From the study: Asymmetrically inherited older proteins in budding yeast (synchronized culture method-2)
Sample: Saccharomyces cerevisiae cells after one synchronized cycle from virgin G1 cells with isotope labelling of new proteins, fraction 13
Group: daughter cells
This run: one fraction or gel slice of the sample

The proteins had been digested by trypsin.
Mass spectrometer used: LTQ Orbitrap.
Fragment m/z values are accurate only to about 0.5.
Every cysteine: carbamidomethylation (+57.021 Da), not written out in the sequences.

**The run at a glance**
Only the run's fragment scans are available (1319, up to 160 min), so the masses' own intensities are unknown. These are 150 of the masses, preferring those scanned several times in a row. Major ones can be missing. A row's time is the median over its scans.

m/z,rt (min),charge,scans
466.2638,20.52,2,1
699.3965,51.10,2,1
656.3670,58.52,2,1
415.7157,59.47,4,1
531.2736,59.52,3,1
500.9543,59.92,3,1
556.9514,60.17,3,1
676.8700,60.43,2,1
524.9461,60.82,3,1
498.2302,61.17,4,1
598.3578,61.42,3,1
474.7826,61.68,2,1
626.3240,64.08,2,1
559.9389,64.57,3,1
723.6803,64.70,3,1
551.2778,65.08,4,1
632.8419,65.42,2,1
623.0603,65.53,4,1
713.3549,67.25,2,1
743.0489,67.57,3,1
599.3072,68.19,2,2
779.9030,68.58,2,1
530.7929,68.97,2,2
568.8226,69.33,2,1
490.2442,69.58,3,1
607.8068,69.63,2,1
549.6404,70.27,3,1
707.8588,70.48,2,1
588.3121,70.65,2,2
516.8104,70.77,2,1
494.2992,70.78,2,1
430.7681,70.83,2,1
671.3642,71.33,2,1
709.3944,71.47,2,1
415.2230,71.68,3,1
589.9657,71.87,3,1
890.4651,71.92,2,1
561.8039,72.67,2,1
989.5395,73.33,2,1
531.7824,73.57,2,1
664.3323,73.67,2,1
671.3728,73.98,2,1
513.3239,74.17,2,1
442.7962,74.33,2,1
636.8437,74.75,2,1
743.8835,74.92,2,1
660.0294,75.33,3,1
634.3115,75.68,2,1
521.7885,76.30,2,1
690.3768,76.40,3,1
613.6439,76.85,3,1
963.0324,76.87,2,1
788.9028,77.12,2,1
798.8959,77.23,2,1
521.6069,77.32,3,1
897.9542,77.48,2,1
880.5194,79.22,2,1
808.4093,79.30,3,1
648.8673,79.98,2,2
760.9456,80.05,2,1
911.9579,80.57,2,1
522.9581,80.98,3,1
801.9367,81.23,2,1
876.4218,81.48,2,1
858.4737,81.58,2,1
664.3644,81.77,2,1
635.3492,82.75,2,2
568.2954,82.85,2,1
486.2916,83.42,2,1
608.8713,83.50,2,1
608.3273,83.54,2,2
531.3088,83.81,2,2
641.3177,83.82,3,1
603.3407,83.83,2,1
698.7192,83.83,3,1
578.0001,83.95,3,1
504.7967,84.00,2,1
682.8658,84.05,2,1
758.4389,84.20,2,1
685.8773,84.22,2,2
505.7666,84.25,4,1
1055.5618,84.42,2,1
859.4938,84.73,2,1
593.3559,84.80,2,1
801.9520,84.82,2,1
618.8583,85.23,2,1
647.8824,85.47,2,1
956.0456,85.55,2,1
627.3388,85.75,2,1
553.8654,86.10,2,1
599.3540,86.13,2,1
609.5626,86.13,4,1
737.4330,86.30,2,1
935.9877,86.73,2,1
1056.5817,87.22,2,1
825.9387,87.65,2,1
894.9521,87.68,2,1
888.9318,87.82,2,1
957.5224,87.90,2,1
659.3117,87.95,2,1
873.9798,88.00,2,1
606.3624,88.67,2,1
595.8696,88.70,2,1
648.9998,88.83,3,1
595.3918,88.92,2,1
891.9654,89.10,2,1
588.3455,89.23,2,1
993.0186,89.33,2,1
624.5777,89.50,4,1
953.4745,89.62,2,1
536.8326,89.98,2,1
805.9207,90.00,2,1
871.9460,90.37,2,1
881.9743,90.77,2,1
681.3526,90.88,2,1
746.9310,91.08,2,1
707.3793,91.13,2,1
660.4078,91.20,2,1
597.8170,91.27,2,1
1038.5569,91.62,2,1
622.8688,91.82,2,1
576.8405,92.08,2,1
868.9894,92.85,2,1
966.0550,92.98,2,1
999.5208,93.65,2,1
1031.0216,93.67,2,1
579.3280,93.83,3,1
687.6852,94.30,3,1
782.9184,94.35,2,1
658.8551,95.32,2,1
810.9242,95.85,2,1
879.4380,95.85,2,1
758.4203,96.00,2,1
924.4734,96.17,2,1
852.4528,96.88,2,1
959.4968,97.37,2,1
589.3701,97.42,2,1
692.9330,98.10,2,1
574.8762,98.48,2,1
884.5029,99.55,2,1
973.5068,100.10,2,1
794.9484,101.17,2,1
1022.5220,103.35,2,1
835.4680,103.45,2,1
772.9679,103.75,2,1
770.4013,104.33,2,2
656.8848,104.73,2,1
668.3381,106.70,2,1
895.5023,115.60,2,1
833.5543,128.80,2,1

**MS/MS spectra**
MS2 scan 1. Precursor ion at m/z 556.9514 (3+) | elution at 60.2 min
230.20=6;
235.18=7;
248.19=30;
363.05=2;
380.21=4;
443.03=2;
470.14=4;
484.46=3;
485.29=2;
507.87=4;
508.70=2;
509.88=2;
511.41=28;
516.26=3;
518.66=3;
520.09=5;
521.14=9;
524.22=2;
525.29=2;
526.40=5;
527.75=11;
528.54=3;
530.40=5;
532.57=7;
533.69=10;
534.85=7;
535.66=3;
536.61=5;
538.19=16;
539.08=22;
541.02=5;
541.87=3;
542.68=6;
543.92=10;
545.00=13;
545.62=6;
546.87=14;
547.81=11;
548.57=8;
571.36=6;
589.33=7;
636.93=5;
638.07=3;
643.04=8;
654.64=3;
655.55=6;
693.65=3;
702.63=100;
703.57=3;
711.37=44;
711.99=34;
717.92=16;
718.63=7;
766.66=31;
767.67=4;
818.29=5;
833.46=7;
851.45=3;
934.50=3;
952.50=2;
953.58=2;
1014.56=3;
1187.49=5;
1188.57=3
Putative IDs:
1) HPYAWPVTKPEDTK: 0.99
Fragment assignments: 230.20 (y2-18), 235.18 (b2), 248.19 (y2), 380.21 (b3-18), 507.87 (y9(2+)), 511.41 (y13(3+)), 541.02 (b9(2+)), 571.36 (y5-18), 702.63 (b12-18(2+)), 711.37 (b12(2+)), 717.92 (y12(2+)), 766.66 (y13(2+)), 833.46 (b7-18), 851.45 (b7), 934.50 (b8-18), 952.50 (b8), 1014.56 (y9)

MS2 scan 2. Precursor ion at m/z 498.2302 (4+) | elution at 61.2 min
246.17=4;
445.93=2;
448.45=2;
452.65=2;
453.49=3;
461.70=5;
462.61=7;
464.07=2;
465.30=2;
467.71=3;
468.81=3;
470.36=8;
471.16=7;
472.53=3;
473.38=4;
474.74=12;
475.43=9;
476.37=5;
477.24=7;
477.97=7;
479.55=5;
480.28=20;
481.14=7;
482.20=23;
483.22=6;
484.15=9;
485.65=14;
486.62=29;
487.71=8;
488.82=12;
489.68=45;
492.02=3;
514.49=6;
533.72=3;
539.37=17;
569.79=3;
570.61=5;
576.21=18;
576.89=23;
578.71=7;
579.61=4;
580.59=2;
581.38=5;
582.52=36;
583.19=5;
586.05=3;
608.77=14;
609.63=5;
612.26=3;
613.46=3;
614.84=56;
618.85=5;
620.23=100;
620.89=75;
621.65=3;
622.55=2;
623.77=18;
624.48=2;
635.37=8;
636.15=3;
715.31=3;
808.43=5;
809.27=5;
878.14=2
Putative IDs:
1) MNEWCIEHHGNSGLTAK[Label:13C(6)]: 0.99
Fragment assignments: 246.17 (b2), 470.36 (b11(3+)), 482.20 (b7(2+)), 539.37 (y14(3+)), 582.52 (y6 or y15(3+)), 620.23 (y16(3+)), 635.37 (y12(2+)), 808.43 (y14(2+))

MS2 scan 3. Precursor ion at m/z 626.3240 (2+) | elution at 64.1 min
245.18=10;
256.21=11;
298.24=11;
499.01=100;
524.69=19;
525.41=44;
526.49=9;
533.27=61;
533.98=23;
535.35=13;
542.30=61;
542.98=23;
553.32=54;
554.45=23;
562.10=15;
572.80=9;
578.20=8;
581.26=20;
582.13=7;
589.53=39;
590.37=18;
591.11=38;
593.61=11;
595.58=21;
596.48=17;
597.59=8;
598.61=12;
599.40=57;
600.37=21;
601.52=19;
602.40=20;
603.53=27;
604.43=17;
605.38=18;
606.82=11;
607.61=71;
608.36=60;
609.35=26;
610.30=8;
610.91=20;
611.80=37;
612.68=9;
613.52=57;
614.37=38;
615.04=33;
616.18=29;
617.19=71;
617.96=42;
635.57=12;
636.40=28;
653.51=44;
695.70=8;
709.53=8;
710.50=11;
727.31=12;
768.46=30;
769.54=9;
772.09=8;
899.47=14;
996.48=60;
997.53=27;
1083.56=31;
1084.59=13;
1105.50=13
Putative IDs:
1) APSPMDQPPAIK: 0.99
Fragment assignments: 256.21 (b3), 499.01 (y9(2+)), 525.41 (y5), 526.49 (y5 iso1), 542.30 (y10(2+)), 581.26 (b6-18), 582.13 (b6-18 iso1), 591.11 (y11(2+)), 599.40 (b6), 600.37 (b6 iso1), 617.19 (precursor-18(2+)), 636.40 (y6-17), 653.51 (y6), 709.53 (b7-18), 727.31 (b7), 768.46 (y7), 769.54 (y7 iso1), 899.47 (y8), 996.48 (y9), 997.53 (y9 iso1), 1083.56 (y10), 1084.59 (y10 iso1), 1105.50 (b11)

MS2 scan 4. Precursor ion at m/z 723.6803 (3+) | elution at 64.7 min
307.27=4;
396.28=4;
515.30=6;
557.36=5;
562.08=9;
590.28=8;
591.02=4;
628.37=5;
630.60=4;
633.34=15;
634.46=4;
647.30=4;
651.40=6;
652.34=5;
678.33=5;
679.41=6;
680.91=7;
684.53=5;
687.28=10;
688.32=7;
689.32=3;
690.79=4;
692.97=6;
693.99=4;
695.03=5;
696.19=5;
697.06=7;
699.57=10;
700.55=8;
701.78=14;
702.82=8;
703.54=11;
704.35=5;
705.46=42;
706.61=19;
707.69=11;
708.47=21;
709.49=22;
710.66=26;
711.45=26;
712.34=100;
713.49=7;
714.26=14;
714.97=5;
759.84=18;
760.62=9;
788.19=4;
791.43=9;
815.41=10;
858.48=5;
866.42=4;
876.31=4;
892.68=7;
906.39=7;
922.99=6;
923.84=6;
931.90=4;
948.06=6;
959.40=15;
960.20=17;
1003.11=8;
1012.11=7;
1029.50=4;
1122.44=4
Putative IDs:
1) EQQHQPQNGPLDYAHICK[Label:13C(6)]: 0.90
Fragment assignments: 562.08 (y9(2+)), 590.28 (y10(2+)), 633.34 (b5-18), 647.30 (y11(2+)), 651.40 (b5), 687.28 (b12(2+)), 858.48 (b7-18), 876.31 (b7), 892.68 (y15(2+)), 1029.50 (b9-18), 1122.44 (y9)

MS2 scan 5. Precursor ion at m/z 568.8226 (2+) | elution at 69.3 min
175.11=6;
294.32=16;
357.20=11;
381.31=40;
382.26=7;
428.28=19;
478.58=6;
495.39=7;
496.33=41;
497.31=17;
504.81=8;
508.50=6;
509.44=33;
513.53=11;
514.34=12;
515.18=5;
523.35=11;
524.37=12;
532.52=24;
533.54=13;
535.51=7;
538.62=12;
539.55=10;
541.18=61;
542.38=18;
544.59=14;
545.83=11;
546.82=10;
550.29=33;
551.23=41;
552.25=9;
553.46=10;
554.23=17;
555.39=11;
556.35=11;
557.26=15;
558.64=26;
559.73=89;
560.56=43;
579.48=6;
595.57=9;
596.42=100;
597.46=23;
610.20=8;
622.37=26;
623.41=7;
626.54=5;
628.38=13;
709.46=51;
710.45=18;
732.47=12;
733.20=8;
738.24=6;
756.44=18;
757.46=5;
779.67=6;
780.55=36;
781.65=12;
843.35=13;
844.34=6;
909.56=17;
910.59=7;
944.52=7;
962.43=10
Putative IDs:
1) AGVEAISQSLR[Label:13C(6)]: 0.99
Fragment assignments: 294.32 (y2), 357.20 (b4), 381.31 (y3), 382.26 (y3 iso1), 428.28 (b5), 504.81 (y9(2+)), 509.44 (y4), 523.35 (b6-18), 559.73 (precursor-18(2+)), 579.48 (y5-17), 596.42 (y5), 597.46 (y5 iso1), 628.38 (b7), 709.46 (y6), 710.45 (y6 iso1), 756.44 (b8), 757.46 (b8 iso1), 780.55 (y7), 781.65 (y7 iso1), 843.35 (b9), 844.34 (b9 iso1), 909.56 (y8), 910.59 (y8 iso1)

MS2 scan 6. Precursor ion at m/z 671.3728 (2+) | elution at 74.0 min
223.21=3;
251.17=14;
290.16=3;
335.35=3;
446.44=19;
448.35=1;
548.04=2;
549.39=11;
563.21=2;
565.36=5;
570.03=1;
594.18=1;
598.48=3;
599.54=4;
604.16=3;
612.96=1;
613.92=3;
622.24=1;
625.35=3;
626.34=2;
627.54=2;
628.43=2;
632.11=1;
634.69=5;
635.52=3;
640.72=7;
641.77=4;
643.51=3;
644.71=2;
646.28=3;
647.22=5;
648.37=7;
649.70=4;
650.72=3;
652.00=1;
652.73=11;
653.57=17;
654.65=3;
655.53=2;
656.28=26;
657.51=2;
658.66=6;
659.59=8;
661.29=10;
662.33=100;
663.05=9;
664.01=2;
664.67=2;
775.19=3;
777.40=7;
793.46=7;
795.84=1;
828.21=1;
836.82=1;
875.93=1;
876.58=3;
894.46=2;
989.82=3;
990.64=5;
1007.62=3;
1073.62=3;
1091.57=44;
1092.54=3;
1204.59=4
Putative IDs:
1) HLTNVLDTISTK: 0.99
Fragment assignments: 223.21 (a2), 251.17 (b2), 335.35 (y3), 549.39 (y5), 565.36 (b5), 646.28 (y6-18), 661.29 (b6-17), 662.33 (precursor-18(2+)), 777.40 (y7), 793.46 (b7), 894.46 (b8), 1007.62 (b9), 1073.62 (y10-18), 1091.57 (y10), 1092.54 (y10 iso1)

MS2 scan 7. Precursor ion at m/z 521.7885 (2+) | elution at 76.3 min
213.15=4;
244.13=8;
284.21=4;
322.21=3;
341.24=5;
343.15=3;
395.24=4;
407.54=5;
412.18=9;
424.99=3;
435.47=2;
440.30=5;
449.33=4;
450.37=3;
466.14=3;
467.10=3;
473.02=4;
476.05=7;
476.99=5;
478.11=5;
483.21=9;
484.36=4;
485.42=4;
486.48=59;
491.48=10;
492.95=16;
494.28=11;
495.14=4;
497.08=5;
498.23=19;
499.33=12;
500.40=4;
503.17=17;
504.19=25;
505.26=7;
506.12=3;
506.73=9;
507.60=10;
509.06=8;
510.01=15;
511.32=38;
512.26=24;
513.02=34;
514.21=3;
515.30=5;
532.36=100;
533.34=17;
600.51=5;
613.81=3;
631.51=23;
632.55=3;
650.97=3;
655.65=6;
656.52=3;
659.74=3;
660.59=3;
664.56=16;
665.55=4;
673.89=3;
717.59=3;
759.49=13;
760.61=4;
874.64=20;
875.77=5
Putative IDs:
1) APDQVPLFR: 0.99
Fragment assignments: 284.21 (b3), 322.21 (y2), 395.24 (b4-17), 412.18 (b4), 486.48 (y8(2+)), 494.28 (b5-17), 495.14 (b5-17 iso1), 511.32 (b5), 513.02 (precursor-18(2+)), 515.30 (y4-17), 532.36 (y4), 533.34 (y4 iso1), 631.51 (y5), 632.55 (y5 iso1), 759.49 (y6), 760.61 (y6 iso1), 874.64 (y7), 875.77 (y7 iso1)

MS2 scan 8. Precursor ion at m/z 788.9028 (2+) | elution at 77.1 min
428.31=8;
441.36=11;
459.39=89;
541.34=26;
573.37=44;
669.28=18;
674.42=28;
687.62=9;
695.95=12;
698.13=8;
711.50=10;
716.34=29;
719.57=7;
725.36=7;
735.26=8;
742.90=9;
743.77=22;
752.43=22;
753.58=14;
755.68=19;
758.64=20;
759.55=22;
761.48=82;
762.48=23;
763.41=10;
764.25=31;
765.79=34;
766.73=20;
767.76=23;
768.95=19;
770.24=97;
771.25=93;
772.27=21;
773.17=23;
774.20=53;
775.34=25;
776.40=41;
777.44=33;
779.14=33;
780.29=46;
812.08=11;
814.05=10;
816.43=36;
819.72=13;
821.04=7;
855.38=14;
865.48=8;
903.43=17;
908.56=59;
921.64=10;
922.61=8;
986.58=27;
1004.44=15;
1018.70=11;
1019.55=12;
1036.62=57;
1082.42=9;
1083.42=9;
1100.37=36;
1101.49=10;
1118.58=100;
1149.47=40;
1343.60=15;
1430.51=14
Putative IDs:
1) ADQILQFSTNPQSK: 0.99
Fragment assignments: 428.31 (b4), 441.36 (y4-18), 459.39 (y4), 541.34 (b5), 573.37 (y5), 669.28 (b6), 674.42 (y6), 695.95 (y12(2+)), 761.48 (y7), 762.48 (y7 iso1), 780.29 (precursor-18(2+)), 816.43 (b7), 903.43 (b8), 908.56 (y8), 986.58 (b9-18), 1004.44 (b9), 1019.55 (y9-17), 1036.62 (y9), 1118.58 (b10), 1149.47 (y10), 1343.60 (b12)

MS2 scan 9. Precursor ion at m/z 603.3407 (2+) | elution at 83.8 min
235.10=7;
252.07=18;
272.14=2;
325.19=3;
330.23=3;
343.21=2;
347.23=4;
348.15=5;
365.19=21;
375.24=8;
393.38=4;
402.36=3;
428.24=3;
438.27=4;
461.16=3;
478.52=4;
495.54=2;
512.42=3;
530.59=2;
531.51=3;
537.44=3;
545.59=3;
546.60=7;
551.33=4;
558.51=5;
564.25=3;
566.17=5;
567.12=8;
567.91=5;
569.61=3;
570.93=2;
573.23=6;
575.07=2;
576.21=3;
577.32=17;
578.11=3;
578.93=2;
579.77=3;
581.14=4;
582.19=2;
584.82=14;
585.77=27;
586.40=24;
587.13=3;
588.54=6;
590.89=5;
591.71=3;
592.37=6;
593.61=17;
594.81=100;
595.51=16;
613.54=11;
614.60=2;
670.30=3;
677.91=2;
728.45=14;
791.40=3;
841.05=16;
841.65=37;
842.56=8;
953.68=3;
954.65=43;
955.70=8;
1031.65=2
Putative IDs:
1) NHIIDTLFAR[Label:13C(6)]: 0.99
Fragment assignments: 252.07 (b2), 347.23 (b3-18), 348.15 (b3-17), 365.19 (b3), 461.16 (b4-17), 512.42 (y4), 593.61 (b5), 594.81 (precursor-18(2+)), 613.54 (y5), 614.60 (y5 iso1), 728.45 (y6), 841.65 (y7), 842.56 (y7 iso1), 954.65 (y8), 955.70 (y8 iso1)

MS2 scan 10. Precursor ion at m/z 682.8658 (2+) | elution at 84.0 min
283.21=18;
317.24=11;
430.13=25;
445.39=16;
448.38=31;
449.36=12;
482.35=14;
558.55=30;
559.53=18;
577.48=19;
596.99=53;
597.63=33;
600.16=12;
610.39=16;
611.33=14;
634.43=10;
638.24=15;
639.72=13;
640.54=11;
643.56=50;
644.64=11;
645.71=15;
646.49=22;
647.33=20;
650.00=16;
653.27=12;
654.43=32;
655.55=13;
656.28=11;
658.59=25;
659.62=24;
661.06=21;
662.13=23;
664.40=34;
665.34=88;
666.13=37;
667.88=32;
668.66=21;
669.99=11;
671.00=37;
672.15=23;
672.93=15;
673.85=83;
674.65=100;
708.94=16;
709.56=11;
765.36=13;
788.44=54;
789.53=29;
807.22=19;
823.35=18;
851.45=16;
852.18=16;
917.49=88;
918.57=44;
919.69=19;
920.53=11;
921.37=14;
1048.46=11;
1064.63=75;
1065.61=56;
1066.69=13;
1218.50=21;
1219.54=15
Putative IDs:
1) GDKFEVMLQGIK: 0.99
Fragment assignments: 283.21 (b3-18), 317.24 (y3), 430.13 (b4-18), 445.39 (y4), 448.38 (b4), 449.36 (b4 iso1), 558.55 (y5), 577.48 (b5), 596.99 (y10(2+)), 654.43 (y11(2+)), 673.85 (precursor-18(2+)), 788.44 (y7), 789.53 (y7 iso1), 807.22 (b7), 917.49 (y8), 918.57 (y8 iso1), 1048.46 (b9), 1064.63 (y9), 1065.61 (y9 iso1), 1218.50 (b11), 1219.54 (b11 iso1)

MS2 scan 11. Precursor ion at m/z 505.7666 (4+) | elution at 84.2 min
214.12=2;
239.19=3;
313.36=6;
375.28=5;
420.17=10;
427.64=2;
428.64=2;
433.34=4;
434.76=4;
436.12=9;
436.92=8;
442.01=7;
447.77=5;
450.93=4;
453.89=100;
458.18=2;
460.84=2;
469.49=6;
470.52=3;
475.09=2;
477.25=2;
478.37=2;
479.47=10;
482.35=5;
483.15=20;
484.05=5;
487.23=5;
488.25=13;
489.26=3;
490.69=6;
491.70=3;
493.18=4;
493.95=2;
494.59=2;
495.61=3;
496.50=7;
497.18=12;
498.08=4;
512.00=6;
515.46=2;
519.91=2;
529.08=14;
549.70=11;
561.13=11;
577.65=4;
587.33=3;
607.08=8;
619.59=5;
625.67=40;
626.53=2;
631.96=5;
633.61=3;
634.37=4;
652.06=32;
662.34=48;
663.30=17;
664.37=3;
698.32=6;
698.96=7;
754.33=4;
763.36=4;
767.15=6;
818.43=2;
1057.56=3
Putative IDs:
1) RFGWDTHGVPIEHIIDK: 0.99
Fragment assignments: 375.28 (y3), 420.17 (y11(3+)), 453.89 (y12(3+)), 479.47 (b8(2+)), 483.15 (y8(2+)), 488.25 (y4), 489.26 (y4 iso1), 529.08 (b9(2+)), 549.70 (b14(3+)), 561.13 (y10(2+)), 625.67 (b16(3+) or y5), 662.34 (b5), 663.30 (b5 iso1), 754.33 (y6), 763.36 (b6)

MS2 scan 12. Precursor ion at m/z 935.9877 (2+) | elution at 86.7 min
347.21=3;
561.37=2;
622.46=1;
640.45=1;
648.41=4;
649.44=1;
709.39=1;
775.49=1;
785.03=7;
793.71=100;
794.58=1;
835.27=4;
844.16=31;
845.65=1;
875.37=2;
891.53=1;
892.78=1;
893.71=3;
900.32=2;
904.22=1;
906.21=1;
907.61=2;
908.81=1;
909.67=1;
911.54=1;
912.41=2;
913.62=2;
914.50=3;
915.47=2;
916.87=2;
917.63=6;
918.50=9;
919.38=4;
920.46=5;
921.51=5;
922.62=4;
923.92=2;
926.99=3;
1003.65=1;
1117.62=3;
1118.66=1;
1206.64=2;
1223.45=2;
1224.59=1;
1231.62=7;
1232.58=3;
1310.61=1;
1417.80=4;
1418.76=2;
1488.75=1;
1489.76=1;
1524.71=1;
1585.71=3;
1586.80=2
Putative IDs:
1) AITPAWNNQNLSTLAEK: 0.99
Fragment assignments: 347.21 (y3), 561.37 (y5), 648.41 (y6), 649.44 (y6 iso1), 793.71 (y14(2+)), 844.16 (y15(2+)), 875.37 (y8), 926.99 (precursor-18(2+)), 1117.62 (y10), 1118.66 (y10 iso1), 1231.62 (y11), 1232.58 (y11 iso1), 1417.80 (y12), 1418.76 (y12 iso1), 1585.71 (y14), 1586.80 (y14 iso1)

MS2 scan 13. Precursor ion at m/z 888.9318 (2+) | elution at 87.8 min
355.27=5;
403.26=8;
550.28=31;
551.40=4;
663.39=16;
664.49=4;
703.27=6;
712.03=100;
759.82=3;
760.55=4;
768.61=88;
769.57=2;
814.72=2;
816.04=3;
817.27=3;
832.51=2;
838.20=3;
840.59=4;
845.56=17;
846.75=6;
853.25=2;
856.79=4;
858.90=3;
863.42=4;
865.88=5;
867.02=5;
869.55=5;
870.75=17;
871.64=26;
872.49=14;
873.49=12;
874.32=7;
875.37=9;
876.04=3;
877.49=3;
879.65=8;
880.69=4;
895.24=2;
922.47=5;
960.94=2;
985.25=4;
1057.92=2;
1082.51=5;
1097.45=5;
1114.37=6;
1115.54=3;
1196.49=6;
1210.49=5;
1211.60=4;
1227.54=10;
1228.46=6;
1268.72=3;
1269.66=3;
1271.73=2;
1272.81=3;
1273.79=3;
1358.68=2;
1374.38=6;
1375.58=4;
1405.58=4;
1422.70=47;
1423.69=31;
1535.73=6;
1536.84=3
Putative IDs:
1) LQLPENCCVIFNNR: 0.99
Fragment assignments: 355.27 (b3), 403.26 (y3), 550.28 (y4), 551.40 (y4 iso1), 663.39 (y5), 664.49 (y5 iso1), 712.03 (y11(2+)), 768.61 (y12(2+)), 832.51 (y13(2+)), 879.65 (precursor-18(2+)), 922.47 (y7), 1082.51 (y8), 1097.45 (b9-17), 1114.37 (b9), 1115.54 (b9 iso1), 1196.49 (y9), 1210.49 (b10-17), 1211.60 (b10-17 iso1), 1227.54 (b10), 1228.46 (b10 iso1), 1405.58 (y11-17), 1422.70 (y11), 1423.69 (y11 iso1), 1535.73 (y12), 1536.84 (y12 iso1)

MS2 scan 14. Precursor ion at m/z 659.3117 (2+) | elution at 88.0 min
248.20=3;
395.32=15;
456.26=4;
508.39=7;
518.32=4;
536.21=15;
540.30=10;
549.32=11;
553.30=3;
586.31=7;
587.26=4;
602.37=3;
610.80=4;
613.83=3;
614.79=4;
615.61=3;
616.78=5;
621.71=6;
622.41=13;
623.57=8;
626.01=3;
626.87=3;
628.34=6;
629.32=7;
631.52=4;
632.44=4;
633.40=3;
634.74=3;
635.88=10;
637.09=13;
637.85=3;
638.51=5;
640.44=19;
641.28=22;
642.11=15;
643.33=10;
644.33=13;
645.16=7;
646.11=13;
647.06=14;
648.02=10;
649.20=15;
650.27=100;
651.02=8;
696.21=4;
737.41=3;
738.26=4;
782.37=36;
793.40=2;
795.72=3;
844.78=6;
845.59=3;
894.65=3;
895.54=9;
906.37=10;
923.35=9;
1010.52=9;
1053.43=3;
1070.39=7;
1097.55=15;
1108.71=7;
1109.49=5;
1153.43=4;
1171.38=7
Putative IDs:
1) GYSDICNIFTK: 0.99
Fragment assignments: 248.20 (y2), 395.32 (y3), 508.39 (y4), 518.32 (b5-18), 536.21 (b5), 540.30 (y9-18(2+)), 549.32 (y9(2+)), 622.41 (y5), 650.27 (precursor-18(2+)), 696.21 (b6), 782.37 (y6), 793.40 (b7-17), 895.54 (y7), 906.37 (b8-17), 923.35 (b8), 1010.52 (y8), 1053.43 (b9-17), 1070.39 (b9), 1097.55 (y9), 1153.43 (b10-18), 1171.38 (b10)

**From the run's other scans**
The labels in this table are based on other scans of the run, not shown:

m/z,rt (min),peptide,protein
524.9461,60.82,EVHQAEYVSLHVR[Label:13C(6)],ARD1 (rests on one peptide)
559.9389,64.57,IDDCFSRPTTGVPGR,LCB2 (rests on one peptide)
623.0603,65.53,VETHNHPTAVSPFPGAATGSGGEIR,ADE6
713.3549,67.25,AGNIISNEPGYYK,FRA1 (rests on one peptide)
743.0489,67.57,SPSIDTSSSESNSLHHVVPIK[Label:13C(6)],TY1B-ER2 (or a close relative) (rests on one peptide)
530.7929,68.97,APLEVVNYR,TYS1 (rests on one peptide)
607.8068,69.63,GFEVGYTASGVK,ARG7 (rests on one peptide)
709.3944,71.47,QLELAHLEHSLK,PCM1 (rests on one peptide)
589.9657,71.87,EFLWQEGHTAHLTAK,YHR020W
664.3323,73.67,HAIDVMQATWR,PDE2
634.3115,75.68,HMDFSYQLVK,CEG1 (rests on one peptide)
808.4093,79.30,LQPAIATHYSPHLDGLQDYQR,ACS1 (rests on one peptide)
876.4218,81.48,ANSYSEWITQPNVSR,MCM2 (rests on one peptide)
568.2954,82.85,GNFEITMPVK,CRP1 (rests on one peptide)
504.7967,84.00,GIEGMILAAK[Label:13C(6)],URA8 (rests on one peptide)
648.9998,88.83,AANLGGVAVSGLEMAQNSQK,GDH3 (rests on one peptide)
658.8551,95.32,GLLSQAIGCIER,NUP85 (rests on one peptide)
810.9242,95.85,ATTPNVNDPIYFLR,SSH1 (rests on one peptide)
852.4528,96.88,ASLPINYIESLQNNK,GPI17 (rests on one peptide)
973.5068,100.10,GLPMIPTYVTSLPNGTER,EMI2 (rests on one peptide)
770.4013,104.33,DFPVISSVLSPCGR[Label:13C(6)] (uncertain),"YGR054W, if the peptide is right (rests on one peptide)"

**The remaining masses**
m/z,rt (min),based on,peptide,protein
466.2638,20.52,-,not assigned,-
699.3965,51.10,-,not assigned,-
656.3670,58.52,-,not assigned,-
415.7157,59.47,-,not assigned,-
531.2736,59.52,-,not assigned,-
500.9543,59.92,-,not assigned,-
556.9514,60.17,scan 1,HPYAWPVTKPEDTK,ZWF1
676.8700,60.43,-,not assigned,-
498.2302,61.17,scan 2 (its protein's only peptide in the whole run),MNEWCIEHHGNSGLTAK[Label:13C(6)],REX2 (rests on one peptide)
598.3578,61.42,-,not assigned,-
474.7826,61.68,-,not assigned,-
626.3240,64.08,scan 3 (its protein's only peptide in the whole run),APSPMDQPPAIK,YPR063C (rests on one peptide)
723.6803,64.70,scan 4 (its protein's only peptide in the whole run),EQQHQPQNGPLDYAHICK[Label:13C(6)],YBR126W-A (rests on one peptide)
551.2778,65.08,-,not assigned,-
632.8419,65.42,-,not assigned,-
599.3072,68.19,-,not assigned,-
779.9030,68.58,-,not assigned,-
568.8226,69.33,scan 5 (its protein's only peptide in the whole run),AGVEAISQSLR[Label:13C(6)],PRE5 (rests on one peptide)
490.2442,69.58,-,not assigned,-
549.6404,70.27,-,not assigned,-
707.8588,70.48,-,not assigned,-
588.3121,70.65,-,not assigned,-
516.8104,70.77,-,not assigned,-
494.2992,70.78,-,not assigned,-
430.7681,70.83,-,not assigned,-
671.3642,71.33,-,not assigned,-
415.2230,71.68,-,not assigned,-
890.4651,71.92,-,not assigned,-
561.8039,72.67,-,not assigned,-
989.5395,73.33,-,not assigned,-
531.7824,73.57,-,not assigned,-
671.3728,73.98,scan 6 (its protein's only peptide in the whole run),HLTNVLDTISTK,SWI6 (rests on one peptide)
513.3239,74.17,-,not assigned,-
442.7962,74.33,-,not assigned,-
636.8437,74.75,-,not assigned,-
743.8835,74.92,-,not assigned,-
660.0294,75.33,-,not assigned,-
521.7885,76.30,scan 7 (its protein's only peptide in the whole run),APDQVPLFR,CRN1 (rests on one peptide)
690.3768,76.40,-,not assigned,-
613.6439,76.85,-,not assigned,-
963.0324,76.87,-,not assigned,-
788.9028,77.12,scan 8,ADQILQFSTNPQSK,CRM1
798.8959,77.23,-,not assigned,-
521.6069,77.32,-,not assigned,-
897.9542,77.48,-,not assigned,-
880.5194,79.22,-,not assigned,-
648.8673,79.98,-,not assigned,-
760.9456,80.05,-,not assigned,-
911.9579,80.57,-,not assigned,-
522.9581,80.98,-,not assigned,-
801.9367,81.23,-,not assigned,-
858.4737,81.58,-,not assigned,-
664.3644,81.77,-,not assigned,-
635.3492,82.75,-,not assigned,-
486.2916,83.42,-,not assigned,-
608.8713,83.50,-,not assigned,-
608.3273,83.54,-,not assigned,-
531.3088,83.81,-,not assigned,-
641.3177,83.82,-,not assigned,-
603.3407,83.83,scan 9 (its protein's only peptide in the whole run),NHIIDTLFAR[Label:13C(6)],PTP3 (rests on one peptide)
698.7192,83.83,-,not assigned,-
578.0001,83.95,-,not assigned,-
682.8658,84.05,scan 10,GDKFEVMLQGIK,PRO2
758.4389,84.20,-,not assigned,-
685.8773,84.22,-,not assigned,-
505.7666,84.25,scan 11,RFGWDTHGVPIEHIIDK,ILS1
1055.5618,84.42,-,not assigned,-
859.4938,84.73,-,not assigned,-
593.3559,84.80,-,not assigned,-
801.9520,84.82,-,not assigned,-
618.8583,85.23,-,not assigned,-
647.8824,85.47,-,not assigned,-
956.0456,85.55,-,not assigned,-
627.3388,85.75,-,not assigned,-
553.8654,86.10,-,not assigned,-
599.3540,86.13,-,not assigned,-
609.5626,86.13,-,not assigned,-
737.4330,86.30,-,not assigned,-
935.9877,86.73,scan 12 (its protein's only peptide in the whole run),AITPAWNNQNLSTLAEK,DUG3 (rests on one peptide)
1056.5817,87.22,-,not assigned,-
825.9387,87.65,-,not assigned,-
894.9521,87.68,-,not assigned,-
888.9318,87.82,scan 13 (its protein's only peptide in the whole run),LQLPENCCVIFNNR,AIM17 (rests on one peptide)
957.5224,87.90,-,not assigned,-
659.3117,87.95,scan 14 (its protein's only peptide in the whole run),GYSDICNIFTK,PHO12 (or a close relative) (rests on one peptide)
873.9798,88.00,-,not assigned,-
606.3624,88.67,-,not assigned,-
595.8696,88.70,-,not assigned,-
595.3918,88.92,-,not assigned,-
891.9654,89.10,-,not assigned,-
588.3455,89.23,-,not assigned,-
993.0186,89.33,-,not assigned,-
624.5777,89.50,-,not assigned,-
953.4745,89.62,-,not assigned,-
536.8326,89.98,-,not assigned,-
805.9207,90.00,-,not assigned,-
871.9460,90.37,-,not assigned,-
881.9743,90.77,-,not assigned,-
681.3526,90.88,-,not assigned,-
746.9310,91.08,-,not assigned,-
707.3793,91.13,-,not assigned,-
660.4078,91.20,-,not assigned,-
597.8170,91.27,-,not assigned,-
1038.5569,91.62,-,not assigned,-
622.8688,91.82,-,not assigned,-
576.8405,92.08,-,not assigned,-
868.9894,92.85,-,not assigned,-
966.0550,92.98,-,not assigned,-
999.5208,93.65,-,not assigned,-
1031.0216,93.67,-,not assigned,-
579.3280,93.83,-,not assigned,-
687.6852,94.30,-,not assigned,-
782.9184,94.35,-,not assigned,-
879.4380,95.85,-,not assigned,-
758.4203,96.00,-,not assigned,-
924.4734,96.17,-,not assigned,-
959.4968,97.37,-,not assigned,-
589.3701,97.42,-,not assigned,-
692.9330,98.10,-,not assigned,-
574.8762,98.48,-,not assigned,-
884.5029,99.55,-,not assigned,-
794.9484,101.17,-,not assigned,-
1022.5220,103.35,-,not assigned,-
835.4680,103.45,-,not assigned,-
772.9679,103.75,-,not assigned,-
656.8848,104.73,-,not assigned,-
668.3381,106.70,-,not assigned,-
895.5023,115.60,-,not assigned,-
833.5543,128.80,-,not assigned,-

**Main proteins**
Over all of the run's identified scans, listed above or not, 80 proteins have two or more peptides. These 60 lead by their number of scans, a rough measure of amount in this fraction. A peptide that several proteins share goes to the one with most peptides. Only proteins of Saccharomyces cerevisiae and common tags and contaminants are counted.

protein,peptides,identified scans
"Fructose-bisphosphate aldolase (FBA1, P14540)",3,10
"Multifunctional protein URA2 (URA2, P07259)",8,9
"Ribosome-associated molecular chaperone SSB2 (SSB2, P40150)",5,7
"Phosphoglycerate kinase (PGK1, P00560)",4,7
"Elongation factor 1-alpha (TEF1, P02994)",3,7
"Large ribosomal subunit protein uL14A (RPL23A, P0CX41)",2,7
"Pyruvate decarboxylase isozyme 1 (PDC1, P06169)",2,7
"Elongation factor 2 (EFT1, P32324)",6,6
"Fatty acid synthase subunit beta (FAS1, P07149)",6,6
"Pyruvate kinase 1 (CDC19, P00549)",5,6
"Fatty acid synthase subunit alpha (FAS2, P19097)",5,5
"Heat shock protein 104 (HSP104, P31539)",4,5
"ATP-dependent molecular chaperone HSC82 (HSC82, P15108)",4,5
"Keratin, type II cytoskeletal 1 (KRT1, P04264, Homo sapiens), a common contaminant",4,5
"Lysine--tRNA ligase, cytoplasmic (KRS1, P15180)",4,4
"ATP synthase subunit beta, mitochondrial (ATP2, P00830)",4,4
"Cystathionine beta-synthase (CYS4, P32582)",3,4
"Small ribosomal subunit protein uS3 (RPS3, P05750)",3,4
"Glycogen debranching enzyme (GDB1, Q06625)",3,4
"Serine hydroxymethyltransferase, cytosolic (SHM2, P37291)",3,4
"Putative proline--tRNA ligase YHR020W (YHR020W, P38708)",3,4
"Glucokinase-1 (GLK1, P17709)",3,4
"Ornithine aminotransferase (CAR2, P07991)",3,4
"Magnesium-activated aldehyde dehydrogenase, cytosolic (ALD6, P54115)",3,4
"Keratin, type I cytoskeletal 10 (KRT10, P13645, Homo sapiens), a common contaminant",3,4
"Large ribosomal subunit protein uL30B (RPL7B, Q12213) (or a close relative)",2,4
"Phosphoribosylformylglycinamidine synthase (ADE6, P38972)",2,4
"Acetyl-CoA carboxylase (ACC1, Q00955)",3,3
"Heat shock protein SSA1 (SSA1, P10591) (or a close relative)",3,3
"Asparagine synthetase [glutamine-hydrolyzing] 2 (ASN2, P49090)",3,3
"Importin subunit beta-4 (KAP123, P40069)",3,3
"ATP-dependent 6-phosphofructokinase subunit alpha (PFK1, P16861)",3,3
"Non-selective voltage-gated ion channel 1 (POR1, P04840)",3,3
"Adenosylhomocysteinase (SAH1, P39954)",3,3
"Enolase 2 (ENO2, P00925)",3,3
"Aldehyde dehydrogenase [NAD(P)+] 1 (ALD2, P47771)",3,3
"Glutaredoxin-2 (GRX2, P17695)",3,3
"3-isopropylmalate dehydratase (LEU1, P07264)",2,3
"ATP-dependent 6-phosphofructokinase subunit beta (PFK2, P16862)",2,3
"ATP-dependent RNA helicase DBP2 (DBP2, P24783)",2,3
"Glyceraldehyde-3-phosphate dehydrogenase 2 (TDH2, P00358)",2,3
"Methylenetetrahydrofolate dehydrogenase [NAD(+)] (MTD1, Q02046)",2,3
"Nuclear GTP-binding protein NUG1 (NUG1, P40010)",2,3
"Exportin-1 (CRM1, P30822)",2,3
"V-type proton ATPase catalytic subunit A (VMA1, P17255)",2,3
"Small ribosomal subunit protein eS8A (RPS8A, P0CX39)",2,3
"Protein SCP160 (SCP160, P06105)",2,3
"Protein disulfide-isomerase (PDI1, P17967)",2,2
"Phosphatidylinositol-3-phosphatase SAC1 (SAC1, P32368)",2,2
"Serine hydroxymethyltransferase, mitochondrial (SHM1, P37292)",2,2
"Uncharacterized protein YNL134C (YNL134C, P53912)",2,2
"Asparagine synthetase [glutamine-hydrolyzing] 1 (ASN1, P49089)",2,2
"ATP synthase subunit alpha, mitochondrial (ATP1, P07251)",2,2
"Flavohemoprotein (YHB1, P39676)",2,2
"Glyceraldehyde-3-phosphate dehydrogenase 1 (TDH1, P00360)",2,2
"eIF-2-alpha kinase activator GCN1 (GCN1, P33892)",2,2
"Glutathione reductase (GLR1, P41921)",2,2
"3',5'-cyclic-nucleotide phosphodiesterase 2 (PDE2, P06776)",2,2
"Glucose-6-phosphate 1-dehydrogenase (ZWF1, P11412)",2,2
"Heat shock protein 26 (HSP26, P15992)",2,2